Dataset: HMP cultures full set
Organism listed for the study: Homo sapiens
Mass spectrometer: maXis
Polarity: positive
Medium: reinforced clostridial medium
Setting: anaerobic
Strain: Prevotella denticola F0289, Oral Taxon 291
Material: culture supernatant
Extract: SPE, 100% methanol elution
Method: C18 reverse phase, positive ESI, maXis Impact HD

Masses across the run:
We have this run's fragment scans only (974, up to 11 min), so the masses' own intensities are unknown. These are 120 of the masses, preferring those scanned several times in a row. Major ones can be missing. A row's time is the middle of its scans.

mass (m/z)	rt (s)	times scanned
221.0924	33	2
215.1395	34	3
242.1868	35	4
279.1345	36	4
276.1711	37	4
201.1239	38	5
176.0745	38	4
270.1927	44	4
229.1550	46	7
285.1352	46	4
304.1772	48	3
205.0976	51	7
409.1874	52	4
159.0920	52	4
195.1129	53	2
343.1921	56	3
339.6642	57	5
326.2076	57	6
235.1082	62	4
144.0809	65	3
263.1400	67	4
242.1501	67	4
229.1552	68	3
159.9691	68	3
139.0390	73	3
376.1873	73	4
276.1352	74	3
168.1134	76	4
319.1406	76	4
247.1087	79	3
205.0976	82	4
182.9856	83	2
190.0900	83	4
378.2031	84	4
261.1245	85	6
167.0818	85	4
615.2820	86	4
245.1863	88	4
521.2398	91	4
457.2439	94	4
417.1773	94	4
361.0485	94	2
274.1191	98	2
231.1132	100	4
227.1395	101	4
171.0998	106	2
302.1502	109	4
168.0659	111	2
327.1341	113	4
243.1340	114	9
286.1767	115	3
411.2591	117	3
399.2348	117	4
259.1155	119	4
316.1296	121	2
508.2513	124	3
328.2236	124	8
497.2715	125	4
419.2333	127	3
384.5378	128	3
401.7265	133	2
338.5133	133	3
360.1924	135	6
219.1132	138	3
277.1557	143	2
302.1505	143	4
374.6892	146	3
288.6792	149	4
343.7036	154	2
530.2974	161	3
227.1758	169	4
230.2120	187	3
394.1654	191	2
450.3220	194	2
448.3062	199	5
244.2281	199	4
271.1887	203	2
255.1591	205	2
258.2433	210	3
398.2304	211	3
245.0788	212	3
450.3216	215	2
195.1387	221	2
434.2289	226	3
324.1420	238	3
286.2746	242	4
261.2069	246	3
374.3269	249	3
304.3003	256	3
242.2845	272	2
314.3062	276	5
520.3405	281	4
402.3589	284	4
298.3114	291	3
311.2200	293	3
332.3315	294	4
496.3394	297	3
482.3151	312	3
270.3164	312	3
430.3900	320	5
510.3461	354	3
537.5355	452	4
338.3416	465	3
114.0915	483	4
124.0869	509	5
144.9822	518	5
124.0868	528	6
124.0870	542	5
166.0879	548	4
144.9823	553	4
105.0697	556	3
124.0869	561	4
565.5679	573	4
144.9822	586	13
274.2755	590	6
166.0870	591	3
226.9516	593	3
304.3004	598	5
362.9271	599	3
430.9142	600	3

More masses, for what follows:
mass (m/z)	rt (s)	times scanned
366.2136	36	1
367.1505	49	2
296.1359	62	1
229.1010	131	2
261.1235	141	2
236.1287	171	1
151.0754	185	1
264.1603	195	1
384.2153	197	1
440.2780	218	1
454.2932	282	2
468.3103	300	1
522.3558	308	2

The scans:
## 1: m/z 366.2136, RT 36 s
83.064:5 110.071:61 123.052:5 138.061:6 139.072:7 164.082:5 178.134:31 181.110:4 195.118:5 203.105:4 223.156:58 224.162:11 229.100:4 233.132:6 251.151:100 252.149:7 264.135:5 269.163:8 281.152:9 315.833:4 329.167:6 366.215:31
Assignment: Tentatively CC(C)CC(NC(=O)C(N)Cc1cnc[nH]1)C(=O)N1CCCC1C(=O)O or a related isomer (C17H27N5O4, [M+H]+). Likely class: Carboxylic acids and derivatives.
Chance of each structure for C17H27N5O4 [M+H]+:
  CC(C)CC(NC(=O)C(N)Cc1cnc[nH]1)C(=O)N1CCCC1C(=O)O 0.44
  CCC(C)C(NC(=O)C(N)Cc1cnc[nH]1)C(=O)N1CCCC1C(=O)O 0.16
  none of these 0.40
Assigned peaks:
  110.071 = C5H8N3+
  139.072 = C3H11N2O4+
  164.082 = C8H10N3O+
  178.134 = C10H16N3+
  203.105 = C13H15O2+
  252.149 = C16H18N3+
  366.215 = C17H28N5O4+ (precursor)

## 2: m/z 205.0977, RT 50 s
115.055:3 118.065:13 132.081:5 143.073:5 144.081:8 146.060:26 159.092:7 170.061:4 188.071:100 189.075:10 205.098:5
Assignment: C11H12N2O2, seen as [M+H]+. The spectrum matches Tryptophan, NC(Cc1c[nH]c2ccccc12)C(=O)O (MSI level 2). The spectrum does not separate it from O=C(O)CNCc1c[nH]c2ccccc12. Class: Organoheterocyclic compounds > Indoles and derivatives.
Assigned peaks:
  115.055 = C9H7+ (C2H6N2O2 lost)
  118.065 = C8H8N+ (C3H5NO2 lost)
  132.081 = C9H10N+ (C2H3NO2 lost)
  144.081 = C10H10N+ (CH3NO2 lost)
  146.060 = C9H8NO+ (C2H5NO lost)
  159.092 = C10H11N2+ (CH2O2 lost)
  170.061 = C11H8NO+ (H2O + NH3 lost)
  188.071 = C11H10NO2+ (NH3 lost)
  205.098 = C11H13N2O2+ (precursor)

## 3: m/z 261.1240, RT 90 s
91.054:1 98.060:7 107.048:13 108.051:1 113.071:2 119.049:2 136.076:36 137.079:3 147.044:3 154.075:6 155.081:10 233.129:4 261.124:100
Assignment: Formula C14H16N2O3, ion [M+H]+. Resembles cyclo(tyrosyl-prolyl) (O=C1C(Cc2ccc(O)cc2)N=C(O)C2CCCN12) but not peak for peak; possibly an isomer. (Carboxylic acids and derivatives).
Assigned peaks:
  91.054 = C7H7+
  98.060 = C5H8NO+
  107.048 = C7H7O+
  113.071 = C5H9N2O+
  119.049 = C8H7O+
  136.076 = C8H10NO+
  147.044 = C9H7O2+
  155.081 = C7H11N2O2+
  233.129 = C13H17N2O2+ (CO lost)
  261.124 = C14H17N2O3+ (precursor)

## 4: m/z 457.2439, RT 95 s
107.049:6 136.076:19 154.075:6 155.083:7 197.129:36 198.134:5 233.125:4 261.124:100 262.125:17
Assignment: Tentatively Mabetailiamide, CC(C)C1NC(=O)C2CCCN2C(=O)C(Cc2ccc(O)cc2)NC(=O)C2CCCN2C1=O or a related isomer (C24H32N4O5, [M+H]+). Likely class: Carboxylic acids and derivatives.
Assigned peaks:
  107.049 = C7H7O+
  136.076 = C8H10NO+
  197.129 = C10H17N2O2+
  261.124 = C14H17N2O3+

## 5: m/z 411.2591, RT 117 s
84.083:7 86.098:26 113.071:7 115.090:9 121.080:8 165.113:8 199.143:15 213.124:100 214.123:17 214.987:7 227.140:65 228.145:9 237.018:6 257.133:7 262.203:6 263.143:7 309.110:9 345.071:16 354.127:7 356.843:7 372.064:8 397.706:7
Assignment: Tentatively CC(C)C(N)C(=O)NC(C(=O)N1CCCC1C(=O)N1CCCC1C(=O)O)C(C)C or a related isomer (C20H34N4O5, [M+H]+). Likely class: Polypeptides. This scan alone may not settle the call.
Assigned peaks:
  113.071 = C5H9N2O+
  165.113 = C8H13N4+
  199.143 = C10H19N2O2+
  213.124 = C10H17N2O3+
  214.123 = C14H16NO+
  227.140 = C11H19N2O3+

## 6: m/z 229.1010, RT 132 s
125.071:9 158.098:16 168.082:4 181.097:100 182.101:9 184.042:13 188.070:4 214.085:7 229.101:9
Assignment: Tentatively cyclo(methionylpropyl), CSCCC1NC(=O)C2CCCN2C1=O or a related isomer (C10H16N2O2S, [M+H]+). Likely class: Carboxylic acids and derivatives.
Assigned peaks:
  125.071 = C6H9N2O+
  181.097 = C9H13N2O2+ (CH4S lost)
  184.042 = C8H10NO2S+ (C2H7N lost)
  229.101 = C10H17N2O2S+ (precursor)

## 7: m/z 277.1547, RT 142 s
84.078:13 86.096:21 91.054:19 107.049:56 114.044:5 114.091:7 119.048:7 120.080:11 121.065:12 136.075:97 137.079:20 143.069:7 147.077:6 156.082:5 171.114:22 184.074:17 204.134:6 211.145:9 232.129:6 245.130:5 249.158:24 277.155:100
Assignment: Level 3: C15H20N2O3 | [M+H]+ | Cyclo(Tyr-Leu) or isomer | CC(C)CC1NC(=O)C(Cc2ccc(O)cc2)NC1=O. Class: Carboxylic acids and derivatives.
Assigned peaks:
  86.096 = C5H12N+
  91.054 = C7H7+
  107.049 = C7H7O+
  114.091 = C6H12NO+
  119.048 = C8H7O+
  121.065 = C8H9O+
  136.075 = C8H10NO+
  249.158 = C14H21N2O2+ (CO lost)
  277.155 = C15H21N2O3+ (precursor)

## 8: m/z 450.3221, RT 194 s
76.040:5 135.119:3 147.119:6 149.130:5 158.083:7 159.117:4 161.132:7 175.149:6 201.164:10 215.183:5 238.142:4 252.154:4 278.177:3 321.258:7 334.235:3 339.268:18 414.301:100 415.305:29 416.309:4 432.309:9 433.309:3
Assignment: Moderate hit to Glycoursodeoxycholic acid, CC(CCC(=O)NCC(=O)O)C1CCC2C3C(O)CC4CC(O)CCC4(C)C3CCC12C; C26H43NO5 as [M+H]+. The formula is firmer than the structure. Could also be glycodeoxycholic acid (CC(CCC(=O)NCC(=O)O)C1CCC2C3CCC4CC(O)CCC4(C)C3CC(O)C12C). (Lipids and lipid-like molecules > Steroids and steroid derivatives).
Assigned peaks:
  161.132 = C12H17+
  175.149 = C13H19+
  201.164 = C15H21+
  238.142 = C13H20NO3+
  321.258 = C24H33+
  339.268 = C24H35O+
  414.301 = C26H40NO3+ (2 H2O lost)
  432.309 = C26H42NO4+ (H2O lost)

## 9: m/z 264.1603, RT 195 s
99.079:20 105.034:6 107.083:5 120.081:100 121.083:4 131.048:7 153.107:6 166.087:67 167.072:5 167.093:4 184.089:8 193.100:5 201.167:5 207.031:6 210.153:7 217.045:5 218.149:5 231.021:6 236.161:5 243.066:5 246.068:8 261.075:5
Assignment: Level 3: C15H21NO3 | [M+H]+ | Phe-C6:0 or isomer | CCCCCC(=O)NC(Cc1ccccc1)C(=O)O.
Assigned peaks:
  99.079 = C6H11O+
  120.081 = C8H10N+
  131.048 = C9H7O+
  166.087 = C9H12NO2+ (C6H10O lost)

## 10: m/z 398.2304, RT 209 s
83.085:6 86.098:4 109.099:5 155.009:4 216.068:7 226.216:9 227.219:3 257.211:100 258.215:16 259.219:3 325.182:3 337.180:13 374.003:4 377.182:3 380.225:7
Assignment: lysophosphatidylethanolamine; LPE 12:0; C17H36NO7P; [M+H]+.
Assigned peaks:
  83.085 = C6H11+
  155.009 = C3H8O5P+
  226.216 = C14H28NO+
  257.211 = C15H29O3+

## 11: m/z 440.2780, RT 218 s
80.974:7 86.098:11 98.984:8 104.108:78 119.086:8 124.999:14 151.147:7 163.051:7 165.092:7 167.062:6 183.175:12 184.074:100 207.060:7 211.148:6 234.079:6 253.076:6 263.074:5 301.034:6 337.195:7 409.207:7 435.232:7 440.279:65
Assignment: LPC 12:0, C20H42NO7P, [M+H]+; lysophosphatidylcholine by its class-specific fragments.
Assigned peaks:
  80.974 = H2O3P+
  98.984 = H4O4P+
  104.108 = C5H14NO+
  119.086 = C9H11+
  124.999 = C2H6O4P+
  151.147 = C11H19+
  163.051 = C6H12O3P+
  183.175 = C12H23O+
  211.148 = C16H19+
  440.279 = C20H43NO7P+ (precursor)

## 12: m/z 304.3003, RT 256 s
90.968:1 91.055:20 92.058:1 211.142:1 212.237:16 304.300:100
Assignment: [M]+ of C21H38N; probably Benzododecinium, CCCCCCCCCCCC[N+](C)(C)Cc1ccccc1 or a near isomer. Likely class: Benzene and substituted derivatives. This scan alone may not settle the call.
Assigned peaks:
  91.055 = C7H7+
  212.237 = C14H30N+ (C7H8 lost)
  304.300 = C21H38N+ (precursor)

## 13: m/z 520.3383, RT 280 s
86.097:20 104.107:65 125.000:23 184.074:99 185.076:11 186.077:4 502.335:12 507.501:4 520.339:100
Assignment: Lipid: LPC 18:2 (C26H50NO7P, [M+H]+). The chain is known only by its carbons and double bonds.
Assigned peaks:
  86.097 = C5H12N+
  104.107 = C5H14NO+
  125.000 = C2H6O4P+
  184.074 = C5H15NO4P+
  520.339 = C26H51NO7P+ (precursor)

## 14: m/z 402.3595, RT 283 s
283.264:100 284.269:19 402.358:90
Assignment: [M]+ of C23H48NO4; probably 2-hexadecanoyloxyethyl-bis(2-hydroxyethyl)-methylazanium, CCCCCCCCCCCCCCCC(=O)OCC[N+](C)(CCO)CCO or a near isomer.
Assigned peaks:
  283.264 = C18H35O2+
  402.358 = C23H48NO4+ (precursor)

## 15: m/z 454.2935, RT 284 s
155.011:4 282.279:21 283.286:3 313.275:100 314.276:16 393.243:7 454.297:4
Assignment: Lipid: LPE 16:0 (C21H44NO7P, [M+H]+). Branching and the place of the chain on the backbone are not determined.
Assigned peaks:
  155.011 = C3H8O5P+
  282.279 = C18H36NO+

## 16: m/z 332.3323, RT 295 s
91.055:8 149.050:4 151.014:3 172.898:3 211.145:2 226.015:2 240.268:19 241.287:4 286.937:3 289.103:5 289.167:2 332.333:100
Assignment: Tentatively Benzyl-dimethyl-tetradecylammonium, CCCCCCCCCCCCCC[N+](C)(C)Cc1ccccc1 or a related isomer (C23H42N, [M]+). Likely class: Benzene and substituted derivatives.
Assigned peaks:
  91.055 = C7H7+
  240.268 = C16H34N+ (C7H8 lost)
  241.287 = C17H37+ (C6H5N lost)
  332.333 = C23H42N+ (precursor)

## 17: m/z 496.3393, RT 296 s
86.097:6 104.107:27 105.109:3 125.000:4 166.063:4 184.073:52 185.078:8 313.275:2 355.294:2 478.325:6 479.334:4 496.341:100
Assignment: Lipid: LPC 16:0 (C24H50NO7P, [M+H]+).
Assigned peaks:
  86.097 = C5H12N+
  104.107 = C5H14NO+
  125.000 = C2H6O4P+
  166.063 = C5H13NO3P+
  184.073 = C5H15NO4P+
  478.325 = C24H49NO6P+ (H2O lost)
  496.341 = C24H51NO7P+ (precursor)

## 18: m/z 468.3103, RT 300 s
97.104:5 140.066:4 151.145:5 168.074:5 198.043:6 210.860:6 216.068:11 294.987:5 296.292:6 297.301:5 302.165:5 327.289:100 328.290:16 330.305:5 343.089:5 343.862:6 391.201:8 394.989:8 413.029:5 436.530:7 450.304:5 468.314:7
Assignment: [M+H]+ of LPE 17:0, C22H46NO7P (rule-based lipid annotation). The spectrum gives chain length, not branching or attachment site.
Assigned peaks:
  296.292 = C19H38NO+
  327.289 = C20H39O3+

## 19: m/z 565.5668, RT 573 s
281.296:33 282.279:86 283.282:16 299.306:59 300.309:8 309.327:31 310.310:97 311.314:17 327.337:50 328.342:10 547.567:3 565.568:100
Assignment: [M+H]+ of C36H72N2O2; probably N-[2-(hexadecanoylamino)ethyl]octadecanamide, CCCCCCCCCCCCCCCCCC(=O)NCCNC(=O)CCCCCCCCCCCCCCC or a near isomer. Likely class: Fatty Acyls.
Assigned peaks:
  281.296 = C18H37N2+
  282.279 = C18H36NO+
  299.306 = C18H39N2O+
  309.327 = C20H41N2+
  310.310 = C20H40NO+
  327.337 = C20H43N2O+
  565.568 = C36H73N2O2+ (precursor)

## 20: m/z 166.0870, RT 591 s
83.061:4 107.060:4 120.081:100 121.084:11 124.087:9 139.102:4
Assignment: Likely Phenylalanine, NC(Cc1ccccc1)C(=O)O (C9H11NO2, [M+H]+). This scan alone may not settle the call.
Chance of each structure for C9H11NO2 [M+H]+:
  Phenylalanine, NC(Cc1ccccc1)C(=O)O 0.73
  none of these 0.27
Assigned peaks:
  120.081 = C8H10N+ phenylalanine immonium

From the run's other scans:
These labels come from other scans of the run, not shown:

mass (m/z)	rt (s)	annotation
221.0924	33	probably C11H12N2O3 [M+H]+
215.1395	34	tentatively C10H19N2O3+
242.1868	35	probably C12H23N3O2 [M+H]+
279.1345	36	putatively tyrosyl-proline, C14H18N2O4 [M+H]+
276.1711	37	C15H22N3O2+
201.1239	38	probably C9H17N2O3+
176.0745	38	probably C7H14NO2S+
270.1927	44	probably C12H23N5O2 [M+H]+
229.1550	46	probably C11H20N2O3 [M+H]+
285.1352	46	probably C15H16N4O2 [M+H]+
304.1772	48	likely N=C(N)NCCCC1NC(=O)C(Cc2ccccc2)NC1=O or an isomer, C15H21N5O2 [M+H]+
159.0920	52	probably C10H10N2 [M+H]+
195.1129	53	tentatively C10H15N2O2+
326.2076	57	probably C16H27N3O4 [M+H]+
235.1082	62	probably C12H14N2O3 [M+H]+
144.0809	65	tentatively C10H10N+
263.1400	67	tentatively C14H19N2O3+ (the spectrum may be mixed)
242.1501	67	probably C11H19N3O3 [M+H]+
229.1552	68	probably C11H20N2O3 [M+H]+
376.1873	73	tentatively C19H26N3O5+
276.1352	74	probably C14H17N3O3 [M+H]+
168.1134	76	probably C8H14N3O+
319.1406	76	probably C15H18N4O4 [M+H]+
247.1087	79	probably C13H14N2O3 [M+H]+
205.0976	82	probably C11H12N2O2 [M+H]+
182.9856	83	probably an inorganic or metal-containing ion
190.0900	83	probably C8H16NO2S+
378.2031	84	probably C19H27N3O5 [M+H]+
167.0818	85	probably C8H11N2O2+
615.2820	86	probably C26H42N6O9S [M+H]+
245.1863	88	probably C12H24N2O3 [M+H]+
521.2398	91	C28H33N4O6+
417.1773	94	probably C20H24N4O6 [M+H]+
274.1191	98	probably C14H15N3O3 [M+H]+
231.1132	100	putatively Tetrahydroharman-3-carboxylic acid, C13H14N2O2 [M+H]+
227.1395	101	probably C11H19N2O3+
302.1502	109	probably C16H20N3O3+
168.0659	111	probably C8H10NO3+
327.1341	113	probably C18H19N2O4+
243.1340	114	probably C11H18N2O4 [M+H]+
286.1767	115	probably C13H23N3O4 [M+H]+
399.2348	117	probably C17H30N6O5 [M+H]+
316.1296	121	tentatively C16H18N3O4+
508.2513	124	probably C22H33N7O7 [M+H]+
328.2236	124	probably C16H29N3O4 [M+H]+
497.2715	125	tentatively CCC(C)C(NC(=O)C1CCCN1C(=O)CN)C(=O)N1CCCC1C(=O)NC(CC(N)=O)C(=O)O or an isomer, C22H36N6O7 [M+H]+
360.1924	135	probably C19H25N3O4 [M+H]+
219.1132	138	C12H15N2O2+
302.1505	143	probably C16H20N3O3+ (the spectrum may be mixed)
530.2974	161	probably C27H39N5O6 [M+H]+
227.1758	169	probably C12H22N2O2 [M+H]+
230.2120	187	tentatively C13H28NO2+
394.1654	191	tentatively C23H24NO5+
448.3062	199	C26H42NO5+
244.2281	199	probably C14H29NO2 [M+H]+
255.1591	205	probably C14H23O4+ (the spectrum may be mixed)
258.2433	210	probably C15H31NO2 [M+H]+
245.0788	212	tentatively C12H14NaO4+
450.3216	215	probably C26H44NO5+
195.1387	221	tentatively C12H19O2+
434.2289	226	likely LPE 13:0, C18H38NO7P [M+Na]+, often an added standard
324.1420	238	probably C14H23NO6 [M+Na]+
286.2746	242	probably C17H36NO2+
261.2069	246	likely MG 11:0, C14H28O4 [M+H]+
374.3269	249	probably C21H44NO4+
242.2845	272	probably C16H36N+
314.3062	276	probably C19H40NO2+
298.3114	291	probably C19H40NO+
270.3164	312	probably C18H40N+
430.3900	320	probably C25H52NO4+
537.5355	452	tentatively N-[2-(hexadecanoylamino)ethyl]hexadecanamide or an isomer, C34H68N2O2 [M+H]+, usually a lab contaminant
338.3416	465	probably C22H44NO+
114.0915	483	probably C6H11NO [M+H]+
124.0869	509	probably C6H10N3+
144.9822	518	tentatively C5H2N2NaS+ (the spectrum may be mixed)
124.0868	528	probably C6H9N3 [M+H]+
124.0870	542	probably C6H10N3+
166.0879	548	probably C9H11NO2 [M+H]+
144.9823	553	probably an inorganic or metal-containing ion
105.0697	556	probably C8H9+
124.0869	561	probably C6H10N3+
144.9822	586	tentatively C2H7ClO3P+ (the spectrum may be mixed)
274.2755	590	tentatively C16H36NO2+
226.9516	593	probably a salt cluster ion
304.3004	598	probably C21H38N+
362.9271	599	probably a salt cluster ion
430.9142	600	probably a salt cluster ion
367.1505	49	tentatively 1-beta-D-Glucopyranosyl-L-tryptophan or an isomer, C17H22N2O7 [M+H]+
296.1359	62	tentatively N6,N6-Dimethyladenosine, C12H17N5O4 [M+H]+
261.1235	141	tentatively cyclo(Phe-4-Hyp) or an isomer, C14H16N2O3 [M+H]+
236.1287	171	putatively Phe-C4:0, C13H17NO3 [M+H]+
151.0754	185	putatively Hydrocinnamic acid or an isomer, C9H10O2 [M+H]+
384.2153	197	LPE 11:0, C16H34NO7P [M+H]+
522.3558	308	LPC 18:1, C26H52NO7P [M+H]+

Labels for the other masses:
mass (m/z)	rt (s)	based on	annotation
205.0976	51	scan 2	putatively Tryptophan or an isomer, C11H12N2O2 [M+H]+
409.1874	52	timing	probably [2M+H]+ of the molecule that gives 205.0976 (putatively Tryptophan or an isomer)
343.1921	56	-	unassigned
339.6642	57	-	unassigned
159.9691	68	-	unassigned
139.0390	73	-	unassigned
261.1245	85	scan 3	tentatively cyclo(tyrosyl-prolyl) or an isomer, C14H16N2O3 [M+H]+
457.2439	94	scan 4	tentatively Mabetailiamide or an isomer, C24H32N4O5 [M+H]+
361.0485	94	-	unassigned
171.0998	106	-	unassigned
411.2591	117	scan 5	tentatively CC(C)C(N)C(=O)NC(C(=O)N1CCCC1C(=O)N1CCCC1C(=O)O)C(C)C or an isomer, C20H34N4O5 [M+H]+
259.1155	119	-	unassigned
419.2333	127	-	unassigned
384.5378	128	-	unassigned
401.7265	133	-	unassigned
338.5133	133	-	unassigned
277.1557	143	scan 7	tentatively Cyclo(Tyr-Leu) or an isomer, C15H20N2O3 [M+H]+
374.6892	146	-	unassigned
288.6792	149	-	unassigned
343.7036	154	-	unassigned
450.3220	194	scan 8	tentatively Glycoursodeoxycholic acid or an isomer, C26H43NO5 [M+H]+
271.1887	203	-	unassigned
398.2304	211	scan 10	LPE 12:0, C17H36NO7P [M+H]+
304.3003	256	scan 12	likely Benzododecinium or an isomer, C21H38N [M]+, usually a lab contaminant
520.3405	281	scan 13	LPC 18:2, C26H50NO7P [M+H]+
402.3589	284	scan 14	likely 2-hexadecanoyloxyethyl-bis(2-hydroxyethyl)-methylazanium or an isomer, C23H48NO4 [M]+, usually a lab contaminant
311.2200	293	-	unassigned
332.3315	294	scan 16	tentatively Benzyl-dimethyl-tetradecylammonium or an isomer, C23H42N [M]+, usually a lab contaminant
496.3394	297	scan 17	LPC 16:0, C24H50NO7P [M+H]+
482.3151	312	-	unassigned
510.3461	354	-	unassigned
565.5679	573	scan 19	likely N-[2-(hexadecanoylamino)ethyl]octadecanamide or an isomer, C36H72N2O2 [M+H]+, usually a lab contaminant
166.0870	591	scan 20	likely Phenylalanine, C9H11NO2 [M+H]+
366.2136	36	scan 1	tentatively CC(C)CC(NC(=O)C(N)Cc1cnc[nH]1)C(=O)N1CCCC1C(=O)O or an isomer, C17H27N5O4 [M+H]+
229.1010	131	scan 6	tentatively cyclo(methionylpropyl) or an isomer, C10H16N2O2S [M+H]+
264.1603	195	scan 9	tentatively Phe-C6:0 or an isomer, C15H21NO3 [M+H]+
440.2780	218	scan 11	LPC 12:0, C20H42NO7P [M+H]+
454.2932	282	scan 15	LPE 16:0, C21H44NO7P [M+H]+
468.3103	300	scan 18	LPE 17:0, C22H46NO7P [M+H]+

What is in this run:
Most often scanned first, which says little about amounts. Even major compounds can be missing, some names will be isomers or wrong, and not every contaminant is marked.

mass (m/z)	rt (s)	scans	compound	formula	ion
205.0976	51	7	putatively Tryptophan or an isomer	C11H12N2O2	[M+H]+
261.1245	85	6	tentatively cyclo(tyrosyl-prolyl) or an isomer	C14H16N2O3	[M+H]+
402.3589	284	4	likely 2-hexadecanoyloxyethyl-bis(2-hydroxyethyl)-methylazanium or an isomer, usually a lab contaminant	C23H48NO4	[M]+
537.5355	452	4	tentatively N-[2-(hexadecanoylamino)ethyl]hexadecanamide or an isomer, usually a lab contaminant	C34H68N2O2	[M+H]+
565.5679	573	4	likely N-[2-(hexadecanoylamino)ethyl]octadecanamide or an isomer, usually a lab contaminant	C36H72N2O2	[M+H]+
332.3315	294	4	tentatively Benzyl-dimethyl-tetradecylammonium or an isomer, usually a lab contaminant	C23H42N	[M]+
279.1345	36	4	putatively tyrosyl-proline	C14H18N2O4	[M+H]+
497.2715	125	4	tentatively CCC(C)C(NC(=O)C1CCCN1C(=O)CN)C(=O)N1CCCC1C(=O)NC(CC(N)=O)C(=O)O or an isomer	C22H36N6O7	[M+H]+
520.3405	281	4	LPC 18:2	C26H50NO7P	[M+H]+
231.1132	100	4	putatively Tetrahydroharman-3-carboxylic acid	C13H14N2O2	[M+H]+
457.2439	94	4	tentatively Mabetailiamide or an isomer	C24H32N4O5	[M+H]+
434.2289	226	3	likely LPE 13:0, often an added standard	C18H38NO7P	[M+Na]+
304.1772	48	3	likely N=C(N)NCCCC1NC(=O)C(Cc2ccccc2)NC1=O or an isomer	C15H21N5O2	[M+H]+
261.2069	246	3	likely MG 11:0	C14H28O4	[M+H]+
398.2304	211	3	LPE 12:0	C17H36NO7P	[M+H]+
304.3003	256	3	likely Benzododecinium or an isomer, usually a lab contaminant	C21H38N	[M]+
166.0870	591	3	likely Phenylalanine	C9H11NO2	[M+H]+
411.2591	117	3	tentatively CC(C)C(N)C(=O)NC(C(=O)N1CCCC1C(=O)N1CCCC1C(=O)O)C(C)C or an isomer	C20H34N4O5	[M+H]+
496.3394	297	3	LPC 16:0	C24H50NO7P	[M+H]+
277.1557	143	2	tentatively Cyclo(Tyr-Leu) or an isomer	C15H20N2O3	[M+H]+
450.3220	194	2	tentatively Glycoursodeoxycholic acid or an isomer	C26H43NO5	[M+H]+
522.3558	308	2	LPC 18:1	C26H52NO7P	[M+H]+
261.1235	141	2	tentatively cyclo(Phe-4-Hyp) or an isomer	C14H16N2O3	[M+H]+
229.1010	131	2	tentatively cyclo(methionylpropyl) or an isomer	C10H16N2O2S	[M+H]+
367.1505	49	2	tentatively 1-beta-D-Glucopyranosyl-L-tryptophan or an isomer	C17H22N2O7	[M+H]+
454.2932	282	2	LPE 16:0	C21H44NO7P	[M+H]+
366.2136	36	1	tentatively CC(C)CC(NC(=O)C(N)Cc1cnc[nH]1)C(=O)N1CCCC1C(=O)O or an isomer	C17H27N5O4	[M+H]+
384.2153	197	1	LPE 11:0	C16H34NO7P	[M+H]+
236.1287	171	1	putatively Phe-C4:0	C13H17NO3	[M+H]+
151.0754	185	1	putatively Hydrocinnamic acid or an isomer	C9H10O2	[M+H]+
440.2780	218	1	LPC 12:0	C20H42NO7P	[M+H]+
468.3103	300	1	LPE 17:0	C22H46NO7P	[M+H]+
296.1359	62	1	tentatively N6,N6-Dimethyladenosine	C12H17N5O4	[M+H]+
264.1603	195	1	tentatively Phe-C6:0 or an isomer	C15H21NO3	[M+H]+